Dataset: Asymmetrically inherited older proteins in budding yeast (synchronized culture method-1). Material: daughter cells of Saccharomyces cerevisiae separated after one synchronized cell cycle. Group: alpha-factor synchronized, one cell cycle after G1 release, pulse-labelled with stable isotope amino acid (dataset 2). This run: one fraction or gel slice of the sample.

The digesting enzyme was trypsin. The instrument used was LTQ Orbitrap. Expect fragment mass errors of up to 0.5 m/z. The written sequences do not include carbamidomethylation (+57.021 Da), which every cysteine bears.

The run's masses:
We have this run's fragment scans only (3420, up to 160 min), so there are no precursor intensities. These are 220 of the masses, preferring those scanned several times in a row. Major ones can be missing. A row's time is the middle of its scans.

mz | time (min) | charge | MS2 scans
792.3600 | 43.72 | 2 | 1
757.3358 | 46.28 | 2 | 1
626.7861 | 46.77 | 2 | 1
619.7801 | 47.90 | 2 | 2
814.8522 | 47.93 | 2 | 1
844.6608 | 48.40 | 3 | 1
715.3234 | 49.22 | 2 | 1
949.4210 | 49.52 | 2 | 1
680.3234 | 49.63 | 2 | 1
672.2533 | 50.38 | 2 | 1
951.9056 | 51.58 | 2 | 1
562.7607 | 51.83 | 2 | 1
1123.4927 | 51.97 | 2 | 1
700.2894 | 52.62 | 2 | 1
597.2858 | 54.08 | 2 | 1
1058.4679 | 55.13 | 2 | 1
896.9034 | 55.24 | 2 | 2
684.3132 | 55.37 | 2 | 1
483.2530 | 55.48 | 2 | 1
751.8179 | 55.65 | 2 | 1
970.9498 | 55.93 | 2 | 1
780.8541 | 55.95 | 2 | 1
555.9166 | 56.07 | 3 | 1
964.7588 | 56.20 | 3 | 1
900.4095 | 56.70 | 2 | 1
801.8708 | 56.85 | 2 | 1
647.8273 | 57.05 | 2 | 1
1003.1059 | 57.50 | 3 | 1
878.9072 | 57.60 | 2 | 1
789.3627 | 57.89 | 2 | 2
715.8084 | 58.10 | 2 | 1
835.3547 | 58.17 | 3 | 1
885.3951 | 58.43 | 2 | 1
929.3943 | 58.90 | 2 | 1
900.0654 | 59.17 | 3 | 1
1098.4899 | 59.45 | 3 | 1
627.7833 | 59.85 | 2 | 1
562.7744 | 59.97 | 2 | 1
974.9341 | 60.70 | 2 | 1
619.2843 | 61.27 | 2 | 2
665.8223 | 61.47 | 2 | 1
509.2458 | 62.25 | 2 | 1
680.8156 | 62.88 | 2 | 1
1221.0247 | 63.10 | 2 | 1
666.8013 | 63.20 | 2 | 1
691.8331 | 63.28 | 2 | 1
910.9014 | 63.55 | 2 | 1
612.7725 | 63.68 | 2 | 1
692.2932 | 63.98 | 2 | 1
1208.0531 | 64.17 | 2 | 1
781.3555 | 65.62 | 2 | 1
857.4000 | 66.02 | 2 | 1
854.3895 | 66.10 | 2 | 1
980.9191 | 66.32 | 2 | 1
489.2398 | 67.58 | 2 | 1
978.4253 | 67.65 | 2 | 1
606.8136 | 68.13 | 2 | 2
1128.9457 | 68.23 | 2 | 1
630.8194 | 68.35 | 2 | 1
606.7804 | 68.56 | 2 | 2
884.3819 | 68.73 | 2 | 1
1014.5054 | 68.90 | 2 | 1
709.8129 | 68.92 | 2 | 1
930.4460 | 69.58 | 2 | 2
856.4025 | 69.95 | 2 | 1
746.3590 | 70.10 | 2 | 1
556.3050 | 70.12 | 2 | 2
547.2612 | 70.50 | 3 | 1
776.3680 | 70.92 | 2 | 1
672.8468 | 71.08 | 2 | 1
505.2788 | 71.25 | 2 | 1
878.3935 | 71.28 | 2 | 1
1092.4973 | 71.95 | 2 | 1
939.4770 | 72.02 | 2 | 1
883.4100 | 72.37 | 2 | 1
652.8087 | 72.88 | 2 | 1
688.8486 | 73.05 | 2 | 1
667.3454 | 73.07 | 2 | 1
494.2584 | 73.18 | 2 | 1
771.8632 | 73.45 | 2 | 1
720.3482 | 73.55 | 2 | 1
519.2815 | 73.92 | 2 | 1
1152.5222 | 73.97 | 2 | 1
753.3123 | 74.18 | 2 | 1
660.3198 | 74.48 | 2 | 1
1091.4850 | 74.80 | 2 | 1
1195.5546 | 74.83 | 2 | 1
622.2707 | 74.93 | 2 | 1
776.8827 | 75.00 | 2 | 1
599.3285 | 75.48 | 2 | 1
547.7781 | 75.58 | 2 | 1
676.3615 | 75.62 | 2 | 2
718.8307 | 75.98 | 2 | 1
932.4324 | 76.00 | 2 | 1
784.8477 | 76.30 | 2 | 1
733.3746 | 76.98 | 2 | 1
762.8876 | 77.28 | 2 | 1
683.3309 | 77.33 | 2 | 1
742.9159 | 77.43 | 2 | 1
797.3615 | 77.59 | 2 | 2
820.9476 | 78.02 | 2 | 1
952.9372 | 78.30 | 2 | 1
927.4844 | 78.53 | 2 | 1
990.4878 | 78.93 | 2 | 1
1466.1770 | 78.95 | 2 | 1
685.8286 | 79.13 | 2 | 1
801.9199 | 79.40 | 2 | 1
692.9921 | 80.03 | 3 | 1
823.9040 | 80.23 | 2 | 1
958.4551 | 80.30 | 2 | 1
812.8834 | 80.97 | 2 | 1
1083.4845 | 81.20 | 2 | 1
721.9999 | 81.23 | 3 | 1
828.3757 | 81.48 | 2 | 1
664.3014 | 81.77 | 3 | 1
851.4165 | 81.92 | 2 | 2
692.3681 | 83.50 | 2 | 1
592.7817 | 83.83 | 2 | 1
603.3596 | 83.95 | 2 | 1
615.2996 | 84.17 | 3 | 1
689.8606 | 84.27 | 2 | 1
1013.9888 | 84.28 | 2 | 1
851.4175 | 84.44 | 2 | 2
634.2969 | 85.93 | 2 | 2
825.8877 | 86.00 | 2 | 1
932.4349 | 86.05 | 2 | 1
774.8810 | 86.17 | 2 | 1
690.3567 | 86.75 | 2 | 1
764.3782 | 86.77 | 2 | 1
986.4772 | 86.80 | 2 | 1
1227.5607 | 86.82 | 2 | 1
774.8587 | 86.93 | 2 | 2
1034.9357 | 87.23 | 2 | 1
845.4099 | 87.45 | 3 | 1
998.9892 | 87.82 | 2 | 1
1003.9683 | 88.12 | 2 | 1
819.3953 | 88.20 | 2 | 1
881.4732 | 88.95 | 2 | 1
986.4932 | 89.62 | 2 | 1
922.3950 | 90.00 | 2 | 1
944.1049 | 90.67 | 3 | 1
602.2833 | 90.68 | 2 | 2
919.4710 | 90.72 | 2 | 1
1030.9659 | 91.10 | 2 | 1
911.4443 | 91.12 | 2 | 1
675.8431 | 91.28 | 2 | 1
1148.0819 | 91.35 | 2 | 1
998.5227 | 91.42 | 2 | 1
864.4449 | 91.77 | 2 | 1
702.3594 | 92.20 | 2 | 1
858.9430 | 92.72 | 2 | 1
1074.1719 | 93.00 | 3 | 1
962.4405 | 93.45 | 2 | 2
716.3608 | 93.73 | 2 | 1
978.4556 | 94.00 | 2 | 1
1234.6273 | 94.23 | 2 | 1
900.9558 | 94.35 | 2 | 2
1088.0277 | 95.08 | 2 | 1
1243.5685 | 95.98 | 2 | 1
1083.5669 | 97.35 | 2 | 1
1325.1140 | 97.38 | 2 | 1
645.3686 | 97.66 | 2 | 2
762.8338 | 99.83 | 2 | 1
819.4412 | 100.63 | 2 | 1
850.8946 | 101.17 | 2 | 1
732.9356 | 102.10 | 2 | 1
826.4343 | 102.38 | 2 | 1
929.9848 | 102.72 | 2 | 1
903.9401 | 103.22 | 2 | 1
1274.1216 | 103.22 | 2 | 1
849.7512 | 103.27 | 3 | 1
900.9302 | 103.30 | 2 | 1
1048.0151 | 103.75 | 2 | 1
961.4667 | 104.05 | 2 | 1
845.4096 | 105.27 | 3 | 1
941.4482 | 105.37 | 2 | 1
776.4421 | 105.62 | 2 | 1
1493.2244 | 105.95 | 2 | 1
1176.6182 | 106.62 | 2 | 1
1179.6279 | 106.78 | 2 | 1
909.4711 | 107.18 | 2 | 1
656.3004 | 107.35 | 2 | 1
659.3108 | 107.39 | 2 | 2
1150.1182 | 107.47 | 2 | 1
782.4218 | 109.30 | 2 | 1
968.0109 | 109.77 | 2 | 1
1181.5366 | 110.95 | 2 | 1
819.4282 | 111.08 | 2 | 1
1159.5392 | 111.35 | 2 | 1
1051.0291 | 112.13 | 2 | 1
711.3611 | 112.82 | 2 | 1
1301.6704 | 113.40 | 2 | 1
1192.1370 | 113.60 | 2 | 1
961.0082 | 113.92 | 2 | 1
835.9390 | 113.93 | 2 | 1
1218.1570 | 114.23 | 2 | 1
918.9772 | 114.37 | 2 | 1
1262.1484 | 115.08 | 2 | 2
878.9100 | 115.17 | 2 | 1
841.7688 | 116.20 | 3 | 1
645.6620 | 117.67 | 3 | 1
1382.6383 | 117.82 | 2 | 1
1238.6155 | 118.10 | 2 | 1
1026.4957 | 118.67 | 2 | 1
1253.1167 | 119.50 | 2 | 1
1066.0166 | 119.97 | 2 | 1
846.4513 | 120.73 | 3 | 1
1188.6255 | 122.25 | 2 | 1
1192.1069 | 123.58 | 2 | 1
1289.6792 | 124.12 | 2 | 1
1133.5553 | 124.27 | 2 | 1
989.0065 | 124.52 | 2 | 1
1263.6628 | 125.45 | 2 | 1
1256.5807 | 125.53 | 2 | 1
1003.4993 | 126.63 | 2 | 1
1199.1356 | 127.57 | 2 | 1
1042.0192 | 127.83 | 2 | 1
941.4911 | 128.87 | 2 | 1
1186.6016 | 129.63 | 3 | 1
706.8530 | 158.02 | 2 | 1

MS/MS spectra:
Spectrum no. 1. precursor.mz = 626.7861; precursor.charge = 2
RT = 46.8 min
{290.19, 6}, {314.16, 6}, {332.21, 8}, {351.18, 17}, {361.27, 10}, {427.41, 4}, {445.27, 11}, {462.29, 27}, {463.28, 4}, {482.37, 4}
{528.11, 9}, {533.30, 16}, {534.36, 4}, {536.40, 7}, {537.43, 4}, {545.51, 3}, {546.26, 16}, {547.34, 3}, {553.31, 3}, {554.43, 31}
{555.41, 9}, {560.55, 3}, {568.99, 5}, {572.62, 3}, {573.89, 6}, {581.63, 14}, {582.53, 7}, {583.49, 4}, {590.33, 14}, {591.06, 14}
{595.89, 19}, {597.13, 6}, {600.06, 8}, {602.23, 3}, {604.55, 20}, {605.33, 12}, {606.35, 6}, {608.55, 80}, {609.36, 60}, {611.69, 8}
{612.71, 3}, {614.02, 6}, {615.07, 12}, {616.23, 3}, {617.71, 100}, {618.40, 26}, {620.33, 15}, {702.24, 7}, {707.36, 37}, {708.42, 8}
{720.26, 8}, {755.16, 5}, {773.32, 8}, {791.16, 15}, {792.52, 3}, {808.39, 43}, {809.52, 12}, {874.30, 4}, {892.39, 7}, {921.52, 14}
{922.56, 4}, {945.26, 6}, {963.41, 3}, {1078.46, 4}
Candidates, best first:
1. DSELTSSATADR: secure, 99%
Source protein: Ras-like protein 1 (RAS1, P01119)
Peaks accounted for:
mz,ion
290.19,y2 +DR
361.27,y3 +A
462.29,y4 +T
533.30,y5 +A
620.33,y6 +S
707.36,y7 +S
808.39,y8 +T
921.52,y9 +L
332.21,b3 +DSE
546.26,b5 +LT
720.26,b7 +SS
892.39,b9 +AT
963.41,b10 +A
1078.46,b11 +D
602.23,y6-H2O
314.16,b3-H2O
528.11,b5-H2O
702.24,b7-H2O
773.32,b8-H2O
445.27,b4 or y4-NH3
617.71,parent-H2O²⁺
463.28,y4 iso1
534.36,y5 iso1
547.34,b5 iso1
708.42,y7 iso1
809.52,y8 iso1
922.56,y9 iso1

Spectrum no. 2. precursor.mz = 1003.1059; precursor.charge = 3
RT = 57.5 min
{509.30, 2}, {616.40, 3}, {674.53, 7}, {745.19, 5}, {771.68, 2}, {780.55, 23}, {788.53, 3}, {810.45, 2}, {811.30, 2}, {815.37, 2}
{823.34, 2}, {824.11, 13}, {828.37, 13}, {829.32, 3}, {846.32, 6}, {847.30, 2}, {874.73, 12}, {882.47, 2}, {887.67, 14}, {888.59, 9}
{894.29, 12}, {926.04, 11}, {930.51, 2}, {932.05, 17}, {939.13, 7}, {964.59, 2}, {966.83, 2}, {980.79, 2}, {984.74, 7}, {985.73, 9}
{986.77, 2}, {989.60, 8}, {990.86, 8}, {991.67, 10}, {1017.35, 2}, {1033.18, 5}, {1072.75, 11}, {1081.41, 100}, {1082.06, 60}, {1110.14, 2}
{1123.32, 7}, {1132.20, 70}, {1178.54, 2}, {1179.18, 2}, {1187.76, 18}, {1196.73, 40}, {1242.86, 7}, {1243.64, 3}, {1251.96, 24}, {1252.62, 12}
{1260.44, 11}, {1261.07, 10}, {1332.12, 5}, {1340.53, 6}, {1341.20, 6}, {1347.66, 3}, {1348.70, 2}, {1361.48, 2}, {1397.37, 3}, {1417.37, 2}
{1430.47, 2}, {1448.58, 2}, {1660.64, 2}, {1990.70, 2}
Candidates, best first:
1. VDLCQETPSTETSPDSNEGGDEEQKVR: secure, 99%
Source protein: GTP-binding protein YPT52 (YPT52, P36018)
Peaks accounted for:
mz,ion
788.53,y6
509.30,y9²⁺ +GGD
1347.66,y12 +SNE
674.53,y12²⁺
780.55,y14²⁺ +PD
824.11,y15²⁺ +S
939.13,y17²⁺ +ET
989.60,y18²⁺ +T
1033.18,y19²⁺ +S
1081.41,y20²⁺ +P
1132.20,y21²⁺ +T
1196.73,y22²⁺ +E
1340.53,y24²⁺ +CQ
894.29,y24³⁺
1397.37,y25²⁺ +L
616.40,b5
745.19,b6 +E
846.32,b7 +T
1361.48,b12
1448.58,b13 +S
1660.64,b15 +PD
1990.70,b18 +SNE
1417.37,b26²⁺
828.37,b7-H2O
874.73,y16²⁺ or b16²⁺
1072.75,y20-H2O²⁺ or y20-NH3²⁺
1187.76,y22-H2O²⁺ or y22-NH3²⁺
1251.96,y23-NH3²⁺ or y23-H2O²⁺
1260.44,y11 or b11
847.30,b7 iso1
1348.70,y12 iso1

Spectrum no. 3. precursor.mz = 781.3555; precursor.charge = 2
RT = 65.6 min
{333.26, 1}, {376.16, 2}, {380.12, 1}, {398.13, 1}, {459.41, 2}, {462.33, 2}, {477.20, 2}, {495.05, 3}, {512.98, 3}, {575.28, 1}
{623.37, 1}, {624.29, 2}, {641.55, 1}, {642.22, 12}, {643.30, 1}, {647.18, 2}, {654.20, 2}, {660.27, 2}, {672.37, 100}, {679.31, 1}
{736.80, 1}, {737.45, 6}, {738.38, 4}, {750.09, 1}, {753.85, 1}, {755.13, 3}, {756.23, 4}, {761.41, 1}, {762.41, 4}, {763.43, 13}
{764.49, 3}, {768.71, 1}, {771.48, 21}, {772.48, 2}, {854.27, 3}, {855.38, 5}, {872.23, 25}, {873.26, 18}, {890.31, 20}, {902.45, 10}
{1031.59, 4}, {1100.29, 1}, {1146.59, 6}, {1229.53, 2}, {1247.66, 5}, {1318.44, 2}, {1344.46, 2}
Candidates, best first:
1. ENATDEMVPIEDAK: secure, 99%
Source protein: GTP-binding protein RHO2 (RHO2, P06781)
Peaks accounted for:
mz,ion
333.26,y3 +DAK
462.33,y4 +E
672.37,y6 +PI
771.48,y7 +V
902.45,y8 +M
1031.59,y9 +E
1146.59,y10 +D
1247.66,y11 +T
890.31,b8
642.22,b6-H2O
763.43,a7
772.48,y7 iso1

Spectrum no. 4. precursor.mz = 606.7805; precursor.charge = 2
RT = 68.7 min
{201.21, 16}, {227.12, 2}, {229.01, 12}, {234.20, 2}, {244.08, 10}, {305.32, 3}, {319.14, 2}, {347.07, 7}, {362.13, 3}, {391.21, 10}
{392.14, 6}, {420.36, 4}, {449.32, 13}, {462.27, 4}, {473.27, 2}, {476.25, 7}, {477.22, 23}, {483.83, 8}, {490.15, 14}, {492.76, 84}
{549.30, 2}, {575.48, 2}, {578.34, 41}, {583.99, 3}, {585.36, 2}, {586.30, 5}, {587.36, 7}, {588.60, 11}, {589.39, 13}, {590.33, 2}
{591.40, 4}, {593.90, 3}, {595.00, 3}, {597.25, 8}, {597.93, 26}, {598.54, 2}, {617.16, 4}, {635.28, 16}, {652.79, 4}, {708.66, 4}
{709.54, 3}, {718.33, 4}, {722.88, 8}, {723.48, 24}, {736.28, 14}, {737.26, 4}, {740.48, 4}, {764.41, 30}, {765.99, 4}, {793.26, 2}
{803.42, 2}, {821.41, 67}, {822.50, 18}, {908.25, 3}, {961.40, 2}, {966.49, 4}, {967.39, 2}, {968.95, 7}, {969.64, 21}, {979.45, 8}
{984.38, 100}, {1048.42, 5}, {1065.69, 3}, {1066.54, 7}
Candidates, best first:
1. DIYGWTGDASK: secure, 99%
Source protein: Hexokinase-1 (HXK1, P04806)
Peaks accounted for:
mz,ion
234.20,y2 +SK
305.32,y3 +A
420.36,y4 +D
477.22,y5 +G
578.34,y6 +T
764.41,y7 +W
821.41,y8 +G
984.38,y9 +Y
492.76,y9²⁺
549.30,y10²⁺ +I
229.01,b2 +DI
449.32,b4 +YG
635.28,b5 +W
736.28,b6 +T
793.26,b7 +G
979.45,b9 +DA
1066.54,b10 +S
803.42,y8-H2O
966.49,y9-H2O
718.33,b6-H2O
961.40,b9-H2O
1048.42,b10-H2O
201.21,a2
597.93,parent-H2O²⁺
737.26,b6 iso1
822.50,y8 iso1

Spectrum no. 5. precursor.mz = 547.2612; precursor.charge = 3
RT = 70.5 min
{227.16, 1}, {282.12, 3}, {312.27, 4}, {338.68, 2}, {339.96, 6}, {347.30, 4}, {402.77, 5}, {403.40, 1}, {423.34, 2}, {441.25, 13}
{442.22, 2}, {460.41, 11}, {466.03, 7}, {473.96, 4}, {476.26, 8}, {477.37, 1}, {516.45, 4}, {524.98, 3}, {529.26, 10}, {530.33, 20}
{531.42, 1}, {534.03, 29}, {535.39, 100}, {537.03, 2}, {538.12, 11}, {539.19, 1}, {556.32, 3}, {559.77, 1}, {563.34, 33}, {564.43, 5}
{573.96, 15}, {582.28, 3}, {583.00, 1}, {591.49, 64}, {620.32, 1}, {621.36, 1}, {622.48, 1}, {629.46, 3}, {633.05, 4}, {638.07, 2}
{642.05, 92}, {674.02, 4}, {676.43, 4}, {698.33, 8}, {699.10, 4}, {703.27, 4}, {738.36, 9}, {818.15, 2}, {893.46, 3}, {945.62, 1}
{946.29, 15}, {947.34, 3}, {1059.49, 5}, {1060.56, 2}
Candidates, best first:
1. EDITDFDKLSEAEK: secure, 99%
Source protein: Altered inheritance of mitochondria protein 9, mitochondrial (AIM9, P40053)
Peaks accounted for:
mz,ion
347.30,y3 +AEK
476.26,y4 +E
563.34,y5 +S
676.43,y6 +L
402.77,y7²⁺ +K
460.41,y8²⁺ +D
534.03,y9²⁺ +F
591.49,y10²⁺ +D
642.05,y11²⁺ +T
698.33,y12²⁺ +I
524.98,y9-H2O²⁺
633.05,y11-H2O²⁺
441.25,b4-H2O
556.32,b5-H2O
703.27,b6-H2O
473.96,b8-H2O²⁺
530.33,b9-H2O²⁺
573.96,b10-H2O²⁺
674.02,b12-H2O²⁺
738.36,b13-H2O²⁺
442.22,b4-H2O iso1
477.37,y4 iso1
564.43,y5 iso1

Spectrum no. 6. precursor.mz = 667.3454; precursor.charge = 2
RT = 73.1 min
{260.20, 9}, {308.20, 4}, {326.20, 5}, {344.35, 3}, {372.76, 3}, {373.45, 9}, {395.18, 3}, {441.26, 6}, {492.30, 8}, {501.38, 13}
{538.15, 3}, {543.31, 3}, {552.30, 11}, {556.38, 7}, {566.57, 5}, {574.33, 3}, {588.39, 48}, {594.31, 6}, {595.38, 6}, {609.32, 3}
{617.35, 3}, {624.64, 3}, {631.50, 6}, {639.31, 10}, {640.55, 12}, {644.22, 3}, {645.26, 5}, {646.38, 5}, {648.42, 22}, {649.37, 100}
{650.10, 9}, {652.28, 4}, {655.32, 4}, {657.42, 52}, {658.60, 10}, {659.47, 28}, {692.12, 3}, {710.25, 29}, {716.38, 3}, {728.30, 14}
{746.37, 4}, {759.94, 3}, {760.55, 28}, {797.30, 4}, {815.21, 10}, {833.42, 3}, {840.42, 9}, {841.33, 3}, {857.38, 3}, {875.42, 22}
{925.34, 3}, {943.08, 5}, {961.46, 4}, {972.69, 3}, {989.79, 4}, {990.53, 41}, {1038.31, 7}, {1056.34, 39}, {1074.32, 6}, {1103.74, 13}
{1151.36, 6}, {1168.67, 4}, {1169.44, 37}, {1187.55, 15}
Candidates, best first:
1. ETIDDTASQILK: secure, 99%
Source protein: NADPH-dependent methylglyoxal reductase GRE2 (GRE2, Q12068)
Peaks accounted for:
mz,ion
260.20,y2 +LK
373.45,y3 +I
501.38,y4 +Q
588.39,y5 +S
659.47,y6 +A
760.55,y7 +T
875.42,y8 +D
990.53,y9 +D
1103.74,y10 +I
552.30,y10²⁺
344.35,b3 +ETI
574.33,b5 +DD
746.37,b7 +TA
833.42,b8 +S
961.46,b9 +Q
1187.55,b11 +IL
326.20,b3-H2O
441.26,b4-H2O
556.38,b5-H2O
728.30,b7-H2O

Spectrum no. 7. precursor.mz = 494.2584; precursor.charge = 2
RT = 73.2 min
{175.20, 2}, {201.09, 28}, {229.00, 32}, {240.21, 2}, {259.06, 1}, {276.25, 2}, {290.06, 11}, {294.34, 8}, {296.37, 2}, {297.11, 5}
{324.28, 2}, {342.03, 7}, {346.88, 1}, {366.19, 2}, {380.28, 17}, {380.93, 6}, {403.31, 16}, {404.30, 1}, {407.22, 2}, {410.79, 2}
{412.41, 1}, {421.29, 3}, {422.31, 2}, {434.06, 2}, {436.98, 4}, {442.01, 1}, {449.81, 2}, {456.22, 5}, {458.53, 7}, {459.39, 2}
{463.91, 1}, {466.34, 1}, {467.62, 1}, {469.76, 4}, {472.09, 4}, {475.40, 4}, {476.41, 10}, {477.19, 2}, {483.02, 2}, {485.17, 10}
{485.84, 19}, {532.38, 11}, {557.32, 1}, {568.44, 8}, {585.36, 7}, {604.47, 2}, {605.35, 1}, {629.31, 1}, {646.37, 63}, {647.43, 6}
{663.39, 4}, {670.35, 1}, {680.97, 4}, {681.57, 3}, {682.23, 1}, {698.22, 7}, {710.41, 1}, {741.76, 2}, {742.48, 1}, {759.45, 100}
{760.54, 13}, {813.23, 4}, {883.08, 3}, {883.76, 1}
Candidates, best first:
1. DILNEIDR: secure, 99%
Source protein: T-complex protein 1 subunit gamma (CCT3, P39077)
Peaks accounted for:
mz,ion
175.20,y1 +R
290.06,y2 +D
403.31,y3 +I
532.38,y4 +E
646.37,y5 +N
759.45,y6 +L
380.28,y6²⁺
436.98,y7²⁺ +I
229.00,b2 +DI
342.03,b3 +L
456.22,b4 +N
585.36,b5 +E
698.22,b6 +I
813.23,b7 +D
324.28,b3-H2O
201.09,a2
485.17,parent-H2O²⁺
404.30,y3 iso1
647.43,y5 iso1
760.54,y6 iso1

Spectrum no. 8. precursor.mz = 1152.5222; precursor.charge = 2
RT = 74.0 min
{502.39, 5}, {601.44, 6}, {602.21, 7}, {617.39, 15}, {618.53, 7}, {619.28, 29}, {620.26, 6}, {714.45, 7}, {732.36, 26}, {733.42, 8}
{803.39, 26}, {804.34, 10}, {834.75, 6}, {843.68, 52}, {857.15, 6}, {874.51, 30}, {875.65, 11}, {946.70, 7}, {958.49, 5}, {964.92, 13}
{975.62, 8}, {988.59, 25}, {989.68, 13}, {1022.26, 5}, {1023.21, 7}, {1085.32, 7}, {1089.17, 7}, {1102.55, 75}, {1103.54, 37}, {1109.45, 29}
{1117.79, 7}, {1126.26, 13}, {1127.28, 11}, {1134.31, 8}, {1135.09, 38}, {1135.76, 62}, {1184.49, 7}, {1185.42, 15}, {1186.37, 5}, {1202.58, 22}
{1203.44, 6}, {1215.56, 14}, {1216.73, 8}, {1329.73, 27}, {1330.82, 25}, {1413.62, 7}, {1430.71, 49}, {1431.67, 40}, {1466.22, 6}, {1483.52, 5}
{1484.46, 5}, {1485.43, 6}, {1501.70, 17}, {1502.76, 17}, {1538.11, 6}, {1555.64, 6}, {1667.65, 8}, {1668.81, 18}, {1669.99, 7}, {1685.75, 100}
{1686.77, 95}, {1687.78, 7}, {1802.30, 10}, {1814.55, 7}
Candidates, best first:
1. MEDNEPSATNINNAADDTILR: secure, 99%
Source protein: Tyrosine-protein phosphatase CDC14 (CDC14, Q00684)
Peaks accounted for:
mz,ion
502.39,y4
617.39,y5 +D
732.36,y6 +D
988.59,y9 +NAA
1102.55,y10 +N
1215.56,y11 +I
1329.73,y12 +N
1430.71,y13 +T
1685.75,y16 +PSA
843.68,y16²⁺
964.92,y18²⁺ +NE
619.28,b5
975.62,b9
1202.58,b11 +NI
714.45,y6-H2O
1668.81,y16-NH3
602.21,b5-NH3
857.15,b8-NH3
958.49,b9-NH3
1184.49,b11-H2O
1185.42,b11-NH3
1483.52,b14-H2O
1555.64,b15-NH3
803.39,y7 or b7
874.51,y8 or b8
1501.70,b14 or y14
618.53,y5 iso1
620.26,b5 iso1
733.42,y6 iso1
989.68,y9 iso1
1103.54,y10 iso1
1186.37,b11-NH3 iso1
1203.44,b11 iso1
1216.73,y11 iso1
1330.82,y12 iso1
1431.67,y13 iso1
1484.46,b14-H2O iso1
1669.99,y16-NH3 iso1
1686.77,y16 iso1

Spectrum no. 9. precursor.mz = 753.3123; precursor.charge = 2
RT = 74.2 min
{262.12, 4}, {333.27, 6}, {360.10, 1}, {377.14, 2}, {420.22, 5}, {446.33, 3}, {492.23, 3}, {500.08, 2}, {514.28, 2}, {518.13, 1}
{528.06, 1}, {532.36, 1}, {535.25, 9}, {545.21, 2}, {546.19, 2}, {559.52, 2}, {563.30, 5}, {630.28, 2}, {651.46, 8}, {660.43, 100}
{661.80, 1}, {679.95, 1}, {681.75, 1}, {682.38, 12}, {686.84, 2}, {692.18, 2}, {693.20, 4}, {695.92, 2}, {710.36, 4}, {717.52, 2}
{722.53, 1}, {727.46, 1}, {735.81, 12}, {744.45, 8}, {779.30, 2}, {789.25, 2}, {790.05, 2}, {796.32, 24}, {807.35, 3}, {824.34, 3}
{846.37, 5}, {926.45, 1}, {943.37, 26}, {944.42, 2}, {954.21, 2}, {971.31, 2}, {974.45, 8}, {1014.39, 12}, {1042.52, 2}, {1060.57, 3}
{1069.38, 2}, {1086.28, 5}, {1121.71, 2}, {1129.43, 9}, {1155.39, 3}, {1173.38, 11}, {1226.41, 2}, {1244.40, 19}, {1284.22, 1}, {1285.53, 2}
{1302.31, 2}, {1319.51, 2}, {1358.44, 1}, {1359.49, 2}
Candidates, best first:
1. FNDDAFNFDSEGK: secure, 99%
Source protein: Ribosomal RNA-processing protein 12 (RRP12, Q12754)
Peaks accounted for:
mz,ion
333.27,y3 +EGK
420.22,y4 +S
535.25,y5 +D
682.38,y6 +F
796.32,y7 +N
943.37,y8 +F
1014.39,y9 +A
1129.43,y10 +D
1244.40,y11 +D
262.12,b2 +FN
492.23,b4 +DD
563.30,b5 +A
710.36,b6 +F
824.34,b7 +N
971.31,b8 +F
1086.28,b9 +D
1173.38,b10 +S
1302.31,b11 +E
1359.49,b12 +G
545.21,b5-H2O
692.18,b6-H2O
693.20,b6-NH3
807.35,b7-NH3
1155.39,b10-H2O
744.45,parent-H2O²⁺
944.42,y8 iso1

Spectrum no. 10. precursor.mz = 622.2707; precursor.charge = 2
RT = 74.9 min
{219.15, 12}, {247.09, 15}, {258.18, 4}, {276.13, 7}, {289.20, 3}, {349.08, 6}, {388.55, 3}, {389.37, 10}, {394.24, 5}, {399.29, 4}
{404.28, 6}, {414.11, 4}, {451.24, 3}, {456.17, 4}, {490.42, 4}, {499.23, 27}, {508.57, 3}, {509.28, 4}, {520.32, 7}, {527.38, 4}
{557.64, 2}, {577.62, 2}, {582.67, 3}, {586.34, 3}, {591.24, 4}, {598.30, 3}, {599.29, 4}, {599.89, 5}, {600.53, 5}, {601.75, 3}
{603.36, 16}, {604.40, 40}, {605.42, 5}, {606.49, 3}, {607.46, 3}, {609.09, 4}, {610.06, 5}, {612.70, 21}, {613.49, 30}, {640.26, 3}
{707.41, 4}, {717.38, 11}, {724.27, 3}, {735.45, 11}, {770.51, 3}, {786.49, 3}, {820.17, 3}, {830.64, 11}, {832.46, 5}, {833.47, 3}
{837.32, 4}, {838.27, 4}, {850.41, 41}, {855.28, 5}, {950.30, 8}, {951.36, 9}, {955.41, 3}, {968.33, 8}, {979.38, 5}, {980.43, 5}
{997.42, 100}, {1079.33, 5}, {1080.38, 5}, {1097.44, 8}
Candidates, best first:
1. DMFDNTMIEK: secure, 99%
Source protein: Protein TEX1 (TEX1, P53851)
Peaks accounted for:
mz,ion
276.13,y2 +EK
389.37,y3 +I
520.32,y4 +M
735.45,y6 +NT
850.41,y7 +D
997.42,y8 +F
499.23,y8²⁺
247.09,b2 +DM
394.24,b3 +F
509.28,b4 +D
724.27,b6 +NT
855.28,b7 +M
968.33,b8 +I
1097.44,b9 +E
258.18,y2-H2O
603.36,y5-H2O
604.40,y5-NH3
717.38,y6-H2O
832.46,y7-H2O
979.38,y8-H2O
980.43,y8-NH3
837.32,b7-H2O
838.27,b7-NH3
950.30,b8-H2O
951.36,b8-NH3
1079.33,b9-H2O
1080.38,b9-NH3
219.15,a2
613.49,parent-H2O²⁺
605.42,y5-NH3 iso1

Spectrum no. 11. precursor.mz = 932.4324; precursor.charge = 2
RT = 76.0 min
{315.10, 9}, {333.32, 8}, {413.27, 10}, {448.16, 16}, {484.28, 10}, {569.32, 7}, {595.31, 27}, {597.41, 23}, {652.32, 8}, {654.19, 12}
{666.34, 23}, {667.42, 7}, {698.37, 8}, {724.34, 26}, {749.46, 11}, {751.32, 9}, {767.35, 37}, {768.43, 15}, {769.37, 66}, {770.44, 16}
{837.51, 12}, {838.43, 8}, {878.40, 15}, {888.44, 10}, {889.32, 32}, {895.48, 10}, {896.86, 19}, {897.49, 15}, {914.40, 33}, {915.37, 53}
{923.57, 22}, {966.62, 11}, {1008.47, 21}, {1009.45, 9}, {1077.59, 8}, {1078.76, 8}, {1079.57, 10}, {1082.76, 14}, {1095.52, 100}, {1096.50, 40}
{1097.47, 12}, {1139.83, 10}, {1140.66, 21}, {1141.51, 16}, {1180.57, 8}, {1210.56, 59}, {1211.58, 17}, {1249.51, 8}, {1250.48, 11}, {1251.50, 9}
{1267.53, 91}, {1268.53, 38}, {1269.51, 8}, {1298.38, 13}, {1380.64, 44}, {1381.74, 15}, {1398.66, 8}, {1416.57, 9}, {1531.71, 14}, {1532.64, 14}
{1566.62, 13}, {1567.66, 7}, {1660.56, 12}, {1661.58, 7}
Candidates, best first:
1. APEGELGDSLQTAFDEGK: secure, 99%
Source protein: Eukaryotic translation initiation factor 5A-1 (HYP2, P23301)
Peaks accounted for:
mz,ion
333.32,y3 +EGK
448.16,y4 +D
595.31,y5 +F
666.34,y6 +A
767.35,y7 +T
895.48,y8 +Q
1008.47,y9 +L
1095.52,y10 +S
1210.56,y11 +D
1267.53,y12 +G
1380.64,y13 +L
1566.62,y15 +GE
896.86,y17²⁺ +PE
484.28,b5
597.41,b6 +L
654.19,b7 +G
769.37,b8 +D
1416.57,b14
1531.71,b15 +D
315.10,y3-H2O
878.40,y8-NH3
1077.59,y10-H2O
1249.51,y12-H2O
1250.48,y12-NH3
751.32,b8-H2O
1079.57,b11-H2O
1180.57,b12-H2O
1398.66,b14-H2O
569.32,a6
923.57,parent-H2O²⁺
667.42,y6 iso1
768.43,y7 iso1
770.44,b8 iso1
1009.45,y9 iso1
1096.50,y10 iso1
1211.58,y11 iso1
1251.50,y12-NH3 iso1
1268.53,y12 iso1
1381.74,y13 iso1
1532.64,b15 iso1
1567.66,y15 iso1

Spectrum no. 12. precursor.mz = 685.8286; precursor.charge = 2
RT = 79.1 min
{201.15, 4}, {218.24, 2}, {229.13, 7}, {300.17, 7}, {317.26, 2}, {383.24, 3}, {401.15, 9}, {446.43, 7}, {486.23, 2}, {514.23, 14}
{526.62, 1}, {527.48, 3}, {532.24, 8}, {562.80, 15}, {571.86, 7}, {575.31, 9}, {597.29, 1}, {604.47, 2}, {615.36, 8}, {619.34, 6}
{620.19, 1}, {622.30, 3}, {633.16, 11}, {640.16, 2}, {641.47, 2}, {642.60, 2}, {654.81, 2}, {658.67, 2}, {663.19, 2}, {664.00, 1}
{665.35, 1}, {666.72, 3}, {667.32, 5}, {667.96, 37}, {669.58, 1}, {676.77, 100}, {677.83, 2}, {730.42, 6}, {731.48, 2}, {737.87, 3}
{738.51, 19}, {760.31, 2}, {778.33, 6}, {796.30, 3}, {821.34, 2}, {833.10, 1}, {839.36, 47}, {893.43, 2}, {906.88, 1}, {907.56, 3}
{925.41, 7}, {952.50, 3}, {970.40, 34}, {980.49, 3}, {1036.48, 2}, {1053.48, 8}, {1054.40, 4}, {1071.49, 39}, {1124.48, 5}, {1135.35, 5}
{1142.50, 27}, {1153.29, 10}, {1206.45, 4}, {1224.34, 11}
Candidates, best first:
1. DLATMTYEEVAK: secure, 99%
Source protein: Fatty acid synthase subunit beta (FAS1, P07149)
Peaks accounted for:
mz,ion
317.26,y3 +VAK
446.43,y4 +E
575.31,y5 +E
738.51,y6 +Y
839.36,y7 +T
970.40,y8 +M
1071.49,y9 +T
1142.50,y10 +A
571.86,y10²⁺
229.13,b2 +DL
401.15,b4 +AT
532.24,b5 +M
633.16,b6 +T
796.30,b7 +Y
925.41,b8 +E
1224.34,b11 +EVA
952.50,y8-H2O
1053.48,y9-H2O
1124.48,y10-H2O
562.80,y10-H2O²⁺
619.34,y11-H2O²⁺
383.24,b4-H2O
514.23,b5-H2O
615.36,b6-H2O
778.33,b7-H2O
1206.45,b11-H2O
676.77,parent-H2O²⁺

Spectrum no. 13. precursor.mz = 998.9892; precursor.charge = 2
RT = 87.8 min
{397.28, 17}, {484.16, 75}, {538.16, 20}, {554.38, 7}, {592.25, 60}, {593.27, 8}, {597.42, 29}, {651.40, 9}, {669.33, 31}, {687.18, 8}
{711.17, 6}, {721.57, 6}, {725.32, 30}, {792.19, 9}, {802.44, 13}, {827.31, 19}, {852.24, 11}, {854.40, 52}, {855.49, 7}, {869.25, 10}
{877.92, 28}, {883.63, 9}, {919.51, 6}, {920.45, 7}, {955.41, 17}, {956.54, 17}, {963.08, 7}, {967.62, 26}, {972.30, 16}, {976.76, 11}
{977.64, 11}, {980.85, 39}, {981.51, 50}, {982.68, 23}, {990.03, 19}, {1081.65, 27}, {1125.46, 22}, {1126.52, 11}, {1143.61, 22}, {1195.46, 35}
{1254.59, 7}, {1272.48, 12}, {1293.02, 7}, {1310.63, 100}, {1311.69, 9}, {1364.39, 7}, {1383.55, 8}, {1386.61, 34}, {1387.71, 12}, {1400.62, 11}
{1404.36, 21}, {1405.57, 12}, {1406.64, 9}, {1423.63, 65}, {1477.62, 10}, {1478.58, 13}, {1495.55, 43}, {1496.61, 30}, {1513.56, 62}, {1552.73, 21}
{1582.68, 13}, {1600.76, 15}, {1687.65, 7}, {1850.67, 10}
Candidates, best first:
1. ELTTEIDNNIEQISSYK: secure, 99%
Source protein: Keratin, type I cytoskeletal 10 (KRT10, P13645, Homo sapiens) (or a close relative), a common contaminant
Peaks accounted for:
mz,ion
397.28,y3 +SYK
484.16,y4 +S
597.42,y5 +I
725.32,y6 +Q
854.40,y7 +E
967.62,y8 +I
1081.65,y9 +N
1195.46,y10 +N
1310.63,y11 +D
1423.63,y12 +I
1552.73,y13 +E
827.31,y14²⁺ +T
877.92,y15²⁺ +T
687.18,b6
802.44,b7 +D
1143.61,b10 +NNI
1272.48,b11 +E
1400.62,b12 +Q
1513.56,b13 +I
1600.76,b14 +S
1687.65,b15 +S
1850.67,b16 +Y
669.33,b6-H2O
1125.46,b10-H2O
1254.59,b11-H2O
1383.55,b12-NH3
1582.68,b14-H2O
990.03,parent-H2O²⁺
855.49,y7 iso1
1311.69,y11 iso1

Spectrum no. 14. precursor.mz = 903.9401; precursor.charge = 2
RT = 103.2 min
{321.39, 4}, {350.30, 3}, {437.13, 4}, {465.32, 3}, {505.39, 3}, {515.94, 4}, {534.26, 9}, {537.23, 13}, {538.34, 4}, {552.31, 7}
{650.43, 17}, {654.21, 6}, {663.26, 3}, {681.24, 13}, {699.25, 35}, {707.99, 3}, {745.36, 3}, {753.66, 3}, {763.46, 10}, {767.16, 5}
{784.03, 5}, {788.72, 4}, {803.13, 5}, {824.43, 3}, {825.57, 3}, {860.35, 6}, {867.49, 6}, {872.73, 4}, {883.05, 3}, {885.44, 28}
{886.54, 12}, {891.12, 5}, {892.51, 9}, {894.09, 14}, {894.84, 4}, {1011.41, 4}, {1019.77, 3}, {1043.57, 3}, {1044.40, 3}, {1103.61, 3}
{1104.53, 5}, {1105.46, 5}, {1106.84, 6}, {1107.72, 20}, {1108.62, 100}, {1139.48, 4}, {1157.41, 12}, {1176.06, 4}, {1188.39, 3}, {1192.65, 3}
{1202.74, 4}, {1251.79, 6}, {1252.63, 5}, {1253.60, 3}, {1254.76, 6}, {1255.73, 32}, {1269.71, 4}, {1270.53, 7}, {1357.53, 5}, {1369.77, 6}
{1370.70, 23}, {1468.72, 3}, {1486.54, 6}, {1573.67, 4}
Candidates, best first:
1. SDAYDFPLEIISESSK(+6.02): probable, 90%
Source protein: COPII coat assembly protein SEC16 (SEC16, P48415)
Peaks accounted for:
mz,ion
1108.62,y10
1255.73,y11 +F
1370.70,y12 +D
437.13,b4
552.31,b5 +D
699.25,b6 +F
534.26,b5-H2O
681.24,b6-H2O

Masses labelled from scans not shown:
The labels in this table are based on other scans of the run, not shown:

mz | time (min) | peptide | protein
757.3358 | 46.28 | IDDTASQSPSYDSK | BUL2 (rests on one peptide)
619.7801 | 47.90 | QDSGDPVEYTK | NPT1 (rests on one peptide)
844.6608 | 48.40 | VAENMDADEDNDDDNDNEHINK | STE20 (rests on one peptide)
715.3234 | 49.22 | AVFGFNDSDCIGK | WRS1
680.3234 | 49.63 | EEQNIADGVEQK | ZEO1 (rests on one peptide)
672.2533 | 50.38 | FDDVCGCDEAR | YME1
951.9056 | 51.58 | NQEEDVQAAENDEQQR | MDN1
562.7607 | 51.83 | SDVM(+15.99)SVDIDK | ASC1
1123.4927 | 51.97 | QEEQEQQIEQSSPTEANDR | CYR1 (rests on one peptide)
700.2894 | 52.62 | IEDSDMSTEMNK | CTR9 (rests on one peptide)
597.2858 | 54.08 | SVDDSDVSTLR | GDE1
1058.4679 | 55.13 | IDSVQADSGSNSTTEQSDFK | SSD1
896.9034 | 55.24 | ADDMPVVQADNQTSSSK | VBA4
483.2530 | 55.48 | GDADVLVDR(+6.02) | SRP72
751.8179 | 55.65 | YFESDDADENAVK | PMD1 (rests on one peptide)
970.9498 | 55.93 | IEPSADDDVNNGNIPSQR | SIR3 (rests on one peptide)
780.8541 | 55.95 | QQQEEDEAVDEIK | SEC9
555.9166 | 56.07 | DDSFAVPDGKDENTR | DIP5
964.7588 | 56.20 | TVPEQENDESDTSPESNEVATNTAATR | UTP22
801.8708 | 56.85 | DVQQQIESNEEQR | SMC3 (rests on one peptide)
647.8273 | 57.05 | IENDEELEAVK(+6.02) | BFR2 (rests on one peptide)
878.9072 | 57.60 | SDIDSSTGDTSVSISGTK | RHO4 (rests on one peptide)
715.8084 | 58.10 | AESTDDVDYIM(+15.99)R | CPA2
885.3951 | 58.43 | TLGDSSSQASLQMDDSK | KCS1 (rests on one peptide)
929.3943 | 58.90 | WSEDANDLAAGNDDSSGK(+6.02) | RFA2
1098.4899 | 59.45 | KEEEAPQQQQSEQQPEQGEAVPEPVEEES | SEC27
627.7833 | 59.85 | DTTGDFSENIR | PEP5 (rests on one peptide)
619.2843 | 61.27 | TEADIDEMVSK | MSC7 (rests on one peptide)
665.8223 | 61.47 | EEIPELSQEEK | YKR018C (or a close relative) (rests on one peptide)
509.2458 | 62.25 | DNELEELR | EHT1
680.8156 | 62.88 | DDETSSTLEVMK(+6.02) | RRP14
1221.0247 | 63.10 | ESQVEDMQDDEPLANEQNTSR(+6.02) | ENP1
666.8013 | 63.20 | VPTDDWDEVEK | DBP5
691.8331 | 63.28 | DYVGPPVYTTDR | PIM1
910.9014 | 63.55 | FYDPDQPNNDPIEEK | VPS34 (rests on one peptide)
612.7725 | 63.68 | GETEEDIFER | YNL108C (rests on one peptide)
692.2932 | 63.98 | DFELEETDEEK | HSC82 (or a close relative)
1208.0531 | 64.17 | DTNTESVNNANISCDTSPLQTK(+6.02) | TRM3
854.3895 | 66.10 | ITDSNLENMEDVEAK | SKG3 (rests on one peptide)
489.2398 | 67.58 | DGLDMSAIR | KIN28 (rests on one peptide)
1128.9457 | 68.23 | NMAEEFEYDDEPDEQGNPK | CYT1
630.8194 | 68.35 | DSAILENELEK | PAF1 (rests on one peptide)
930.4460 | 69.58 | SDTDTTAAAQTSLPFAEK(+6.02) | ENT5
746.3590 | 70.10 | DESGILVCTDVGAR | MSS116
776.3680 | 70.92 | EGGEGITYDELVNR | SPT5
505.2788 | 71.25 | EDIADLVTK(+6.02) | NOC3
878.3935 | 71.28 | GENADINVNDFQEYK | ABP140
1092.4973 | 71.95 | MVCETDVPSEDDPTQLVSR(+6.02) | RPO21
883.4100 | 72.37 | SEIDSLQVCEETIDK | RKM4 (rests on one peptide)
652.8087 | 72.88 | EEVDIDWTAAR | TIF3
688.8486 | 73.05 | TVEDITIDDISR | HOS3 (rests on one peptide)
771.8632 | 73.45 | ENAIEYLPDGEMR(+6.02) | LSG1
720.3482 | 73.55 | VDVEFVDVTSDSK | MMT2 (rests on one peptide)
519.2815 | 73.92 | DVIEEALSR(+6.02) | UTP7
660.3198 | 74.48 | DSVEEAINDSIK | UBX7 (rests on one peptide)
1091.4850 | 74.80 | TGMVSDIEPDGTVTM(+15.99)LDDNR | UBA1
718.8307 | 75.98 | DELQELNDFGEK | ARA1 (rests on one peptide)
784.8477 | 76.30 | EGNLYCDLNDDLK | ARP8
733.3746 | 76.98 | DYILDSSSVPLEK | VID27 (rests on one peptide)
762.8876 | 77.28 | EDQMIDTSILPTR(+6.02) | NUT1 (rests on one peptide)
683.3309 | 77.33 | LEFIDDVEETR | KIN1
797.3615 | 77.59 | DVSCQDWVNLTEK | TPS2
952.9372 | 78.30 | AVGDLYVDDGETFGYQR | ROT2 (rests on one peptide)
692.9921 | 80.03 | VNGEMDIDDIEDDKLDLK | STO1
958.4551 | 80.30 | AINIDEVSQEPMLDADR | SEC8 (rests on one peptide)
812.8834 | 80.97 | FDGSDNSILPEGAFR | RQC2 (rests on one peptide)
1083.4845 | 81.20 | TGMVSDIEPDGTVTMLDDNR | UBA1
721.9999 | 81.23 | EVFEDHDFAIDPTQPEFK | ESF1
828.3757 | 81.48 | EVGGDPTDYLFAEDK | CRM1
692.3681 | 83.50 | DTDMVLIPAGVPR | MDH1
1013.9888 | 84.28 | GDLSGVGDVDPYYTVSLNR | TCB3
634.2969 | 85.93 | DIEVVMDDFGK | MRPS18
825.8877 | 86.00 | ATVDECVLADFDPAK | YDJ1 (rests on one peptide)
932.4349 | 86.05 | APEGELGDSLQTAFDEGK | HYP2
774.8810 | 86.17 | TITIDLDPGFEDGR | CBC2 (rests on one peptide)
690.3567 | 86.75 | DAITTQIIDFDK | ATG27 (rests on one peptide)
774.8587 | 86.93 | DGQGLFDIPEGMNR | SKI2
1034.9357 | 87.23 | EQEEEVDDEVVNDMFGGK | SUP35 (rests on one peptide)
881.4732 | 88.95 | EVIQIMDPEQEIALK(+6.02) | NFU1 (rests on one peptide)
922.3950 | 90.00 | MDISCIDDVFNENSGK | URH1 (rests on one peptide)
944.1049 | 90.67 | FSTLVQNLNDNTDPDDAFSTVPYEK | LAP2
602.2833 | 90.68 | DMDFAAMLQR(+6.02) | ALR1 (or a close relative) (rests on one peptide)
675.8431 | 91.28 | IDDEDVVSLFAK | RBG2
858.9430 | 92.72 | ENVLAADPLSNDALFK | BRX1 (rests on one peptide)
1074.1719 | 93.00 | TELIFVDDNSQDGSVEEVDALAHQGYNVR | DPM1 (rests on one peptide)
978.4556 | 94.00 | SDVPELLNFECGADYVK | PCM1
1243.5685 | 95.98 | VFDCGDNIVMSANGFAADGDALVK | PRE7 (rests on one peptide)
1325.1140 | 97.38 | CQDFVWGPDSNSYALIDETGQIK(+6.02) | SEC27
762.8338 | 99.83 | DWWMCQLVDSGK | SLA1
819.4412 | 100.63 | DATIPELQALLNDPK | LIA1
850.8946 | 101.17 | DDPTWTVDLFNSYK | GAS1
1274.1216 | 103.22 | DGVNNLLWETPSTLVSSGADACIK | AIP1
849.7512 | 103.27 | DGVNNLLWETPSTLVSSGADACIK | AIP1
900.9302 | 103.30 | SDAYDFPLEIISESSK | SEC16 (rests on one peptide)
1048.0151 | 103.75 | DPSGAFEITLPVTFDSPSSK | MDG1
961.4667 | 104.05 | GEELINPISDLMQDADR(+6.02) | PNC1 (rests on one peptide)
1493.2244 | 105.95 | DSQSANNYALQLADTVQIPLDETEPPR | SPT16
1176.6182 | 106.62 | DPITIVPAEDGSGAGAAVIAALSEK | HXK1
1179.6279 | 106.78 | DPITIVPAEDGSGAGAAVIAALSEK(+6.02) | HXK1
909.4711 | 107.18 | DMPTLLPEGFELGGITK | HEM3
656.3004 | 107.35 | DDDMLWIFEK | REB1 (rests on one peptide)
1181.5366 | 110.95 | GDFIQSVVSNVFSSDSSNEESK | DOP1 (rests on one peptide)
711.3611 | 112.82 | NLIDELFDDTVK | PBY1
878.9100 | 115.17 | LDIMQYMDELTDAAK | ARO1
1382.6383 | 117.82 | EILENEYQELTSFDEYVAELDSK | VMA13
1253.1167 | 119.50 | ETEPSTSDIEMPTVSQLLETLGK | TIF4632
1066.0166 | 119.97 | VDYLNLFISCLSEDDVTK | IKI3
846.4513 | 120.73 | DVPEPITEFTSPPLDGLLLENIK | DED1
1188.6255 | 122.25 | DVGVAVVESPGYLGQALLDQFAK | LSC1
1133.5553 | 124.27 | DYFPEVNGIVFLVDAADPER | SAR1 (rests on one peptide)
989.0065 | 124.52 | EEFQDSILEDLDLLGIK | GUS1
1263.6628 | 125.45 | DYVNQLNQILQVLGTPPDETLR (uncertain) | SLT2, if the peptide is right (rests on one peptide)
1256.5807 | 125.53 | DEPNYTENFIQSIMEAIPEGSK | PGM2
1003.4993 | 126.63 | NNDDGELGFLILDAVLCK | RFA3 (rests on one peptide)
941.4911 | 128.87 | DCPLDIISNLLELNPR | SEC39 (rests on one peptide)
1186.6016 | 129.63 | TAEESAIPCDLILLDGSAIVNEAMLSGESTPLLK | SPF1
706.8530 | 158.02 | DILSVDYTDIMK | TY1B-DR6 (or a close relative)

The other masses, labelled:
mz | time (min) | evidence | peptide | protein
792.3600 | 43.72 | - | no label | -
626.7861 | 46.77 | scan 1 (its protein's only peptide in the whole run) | DSELTSSATADR | RAS1 (rests on one peptide)
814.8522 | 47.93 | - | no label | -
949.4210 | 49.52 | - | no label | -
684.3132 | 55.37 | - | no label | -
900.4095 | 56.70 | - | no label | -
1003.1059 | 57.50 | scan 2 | VDLCQETPSTETSPDSNEGGDEEQKVR | YPT52
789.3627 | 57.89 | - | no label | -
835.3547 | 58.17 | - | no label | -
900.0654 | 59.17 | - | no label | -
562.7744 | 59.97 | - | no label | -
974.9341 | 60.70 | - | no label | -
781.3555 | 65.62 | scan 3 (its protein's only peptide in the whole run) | ENATDEMVPIEDAK | RHO2 (rests on one peptide)
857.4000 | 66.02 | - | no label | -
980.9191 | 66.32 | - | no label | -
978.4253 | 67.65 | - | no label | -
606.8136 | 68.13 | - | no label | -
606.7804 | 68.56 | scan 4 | DIYGWTGDASK | HXK1
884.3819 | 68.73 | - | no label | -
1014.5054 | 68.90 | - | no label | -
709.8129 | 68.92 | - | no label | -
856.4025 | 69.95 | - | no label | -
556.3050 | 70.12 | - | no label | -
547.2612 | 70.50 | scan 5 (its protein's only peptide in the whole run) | EDITDFDKLSEAEK | AIM9 (rests on one peptide)
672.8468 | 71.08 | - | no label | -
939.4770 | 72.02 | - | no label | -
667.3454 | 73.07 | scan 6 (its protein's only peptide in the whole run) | ETIDDTASQILK | GRE2 (rests on one peptide)
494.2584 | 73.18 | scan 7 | DILNEIDR | CCT3
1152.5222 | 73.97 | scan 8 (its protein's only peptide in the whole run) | MEDNEPSATNINNAADDTILR | CDC14 (rests on one peptide)
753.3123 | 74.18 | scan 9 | FNDDAFNFDSEGK | RRP12
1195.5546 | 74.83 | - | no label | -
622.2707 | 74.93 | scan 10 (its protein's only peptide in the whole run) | DMFDNTMIEK | TEX1 (rests on one peptide)
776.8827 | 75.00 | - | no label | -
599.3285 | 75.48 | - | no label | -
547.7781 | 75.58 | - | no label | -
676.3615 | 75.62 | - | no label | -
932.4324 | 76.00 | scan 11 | APEGELGDSLQTAFDEGK | HYP2
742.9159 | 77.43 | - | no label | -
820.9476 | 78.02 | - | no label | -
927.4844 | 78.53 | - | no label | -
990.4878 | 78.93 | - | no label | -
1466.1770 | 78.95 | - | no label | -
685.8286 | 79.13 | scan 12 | DLATMTYEEVAK | FAS1
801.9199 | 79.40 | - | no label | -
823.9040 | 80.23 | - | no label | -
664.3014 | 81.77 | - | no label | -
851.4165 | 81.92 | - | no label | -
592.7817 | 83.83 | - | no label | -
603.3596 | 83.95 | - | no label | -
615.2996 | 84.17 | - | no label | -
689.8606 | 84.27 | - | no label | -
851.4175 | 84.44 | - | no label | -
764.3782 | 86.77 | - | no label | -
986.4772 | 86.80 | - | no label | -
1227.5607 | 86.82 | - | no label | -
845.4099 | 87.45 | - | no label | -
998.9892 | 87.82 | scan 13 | ELTTEIDNNIEQISSYK | KRT10 of Homo sapiens (or a close relative), a contaminant
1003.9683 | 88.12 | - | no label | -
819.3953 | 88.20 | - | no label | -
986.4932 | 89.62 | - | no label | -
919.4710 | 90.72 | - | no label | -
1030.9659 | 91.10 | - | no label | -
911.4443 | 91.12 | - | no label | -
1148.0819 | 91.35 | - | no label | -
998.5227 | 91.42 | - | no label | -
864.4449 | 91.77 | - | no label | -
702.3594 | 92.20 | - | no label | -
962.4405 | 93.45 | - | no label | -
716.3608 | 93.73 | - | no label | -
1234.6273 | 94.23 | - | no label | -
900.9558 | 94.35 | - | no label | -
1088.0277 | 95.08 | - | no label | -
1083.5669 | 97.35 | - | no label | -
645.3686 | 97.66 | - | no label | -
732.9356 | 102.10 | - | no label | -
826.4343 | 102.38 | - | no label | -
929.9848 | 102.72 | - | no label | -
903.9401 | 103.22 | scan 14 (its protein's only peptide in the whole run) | SDAYDFPLEIISESSK(+6.02) | SEC16 (rests on one peptide)
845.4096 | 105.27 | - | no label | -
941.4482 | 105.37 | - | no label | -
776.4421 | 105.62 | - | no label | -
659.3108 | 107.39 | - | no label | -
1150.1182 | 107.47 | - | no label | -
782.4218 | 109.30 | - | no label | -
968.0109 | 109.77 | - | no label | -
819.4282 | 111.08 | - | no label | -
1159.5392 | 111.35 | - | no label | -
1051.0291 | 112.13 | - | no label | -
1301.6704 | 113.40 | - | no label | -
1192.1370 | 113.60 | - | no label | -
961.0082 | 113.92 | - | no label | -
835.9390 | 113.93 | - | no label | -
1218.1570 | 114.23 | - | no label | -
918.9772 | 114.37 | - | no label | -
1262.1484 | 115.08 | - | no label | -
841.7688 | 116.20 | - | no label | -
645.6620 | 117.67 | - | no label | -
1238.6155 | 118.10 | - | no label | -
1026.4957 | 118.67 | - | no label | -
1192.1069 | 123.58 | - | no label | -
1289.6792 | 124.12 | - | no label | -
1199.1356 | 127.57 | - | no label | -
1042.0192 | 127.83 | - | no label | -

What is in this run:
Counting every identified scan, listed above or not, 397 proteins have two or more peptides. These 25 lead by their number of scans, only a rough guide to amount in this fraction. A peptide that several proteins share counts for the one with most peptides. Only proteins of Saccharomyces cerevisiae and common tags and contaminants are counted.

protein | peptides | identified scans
Pyruvate kinase 1 (CDC19, P00549) | 3 | 64
Enolase 1 (ENO1, P00924) (or a close relative) | 3 | 59
Phosphoglycerate kinase (PGK1, P00560) | 5 | 34
ATP-dependent molecular chaperone HSC82 (HSC82, P15108) | 7 | 22
Elongation factor 2 (EFT1, P32324) | 5 | 22
Peroxiredoxin TSA1 (TSA1, P34760) | 2 | 13
Fatty acid synthase subunit alpha (FAS2, P19097) | 7 | 12
Ribosome-associated molecular chaperone SSB2 (SSB2, P40150) (or a close relative) | 5 | 11
Cell division control protein 48 (CDC48, P25694) | 7 | 9
Asparagine--tRNA ligase, cytoplasmic (DED81, P38707) | 5 | 9
Fatty acid synthase subunit beta (FAS1, P07149) | 7 | 8
Hexokinase-1 (HXK1, P04806) | 6 | 8
Transposon Ty1-DR6 Gag-Pol polyprotein (TY1B-DR6, P0C2I3) (or a close relative) | 4 | 8
Eukaryotic translation initiation factor 5A-1 (HYP2, P23301) | 2 | 8
Periodic tryptophan protein 1 (PWP1, P21304) | 6 | 7
Coatomer subunit beta' (SEC27, P41811) | 6 | 7
Chitin biosynthesis protein CHS5 (CHS5, Q12114) | 5 | 7
Small ribosomal subunit protein uS11A (RPS14A, P06367) (or a close relative) | 2 | 7
Small ribosomal subunit protein eS4B (RPS4B, P0CX36) | 2 | 7
Cofilin (COF1, Q03048) | 2 | 7
Magnesium-activated aldehyde dehydrogenase, cytosolic (ALD6, P54115) | 2 | 7
Uncharacterized protein YFR016C (YFR016C, P43597) | 6 | 6
Multifunctional protein URA2 (URA2, P07259) | 6 | 6
Zuotin (ZUO1, P32527) | 5 | 6
Transcription elongation factor SPT5 (SPT5, P27692) | 5 | 6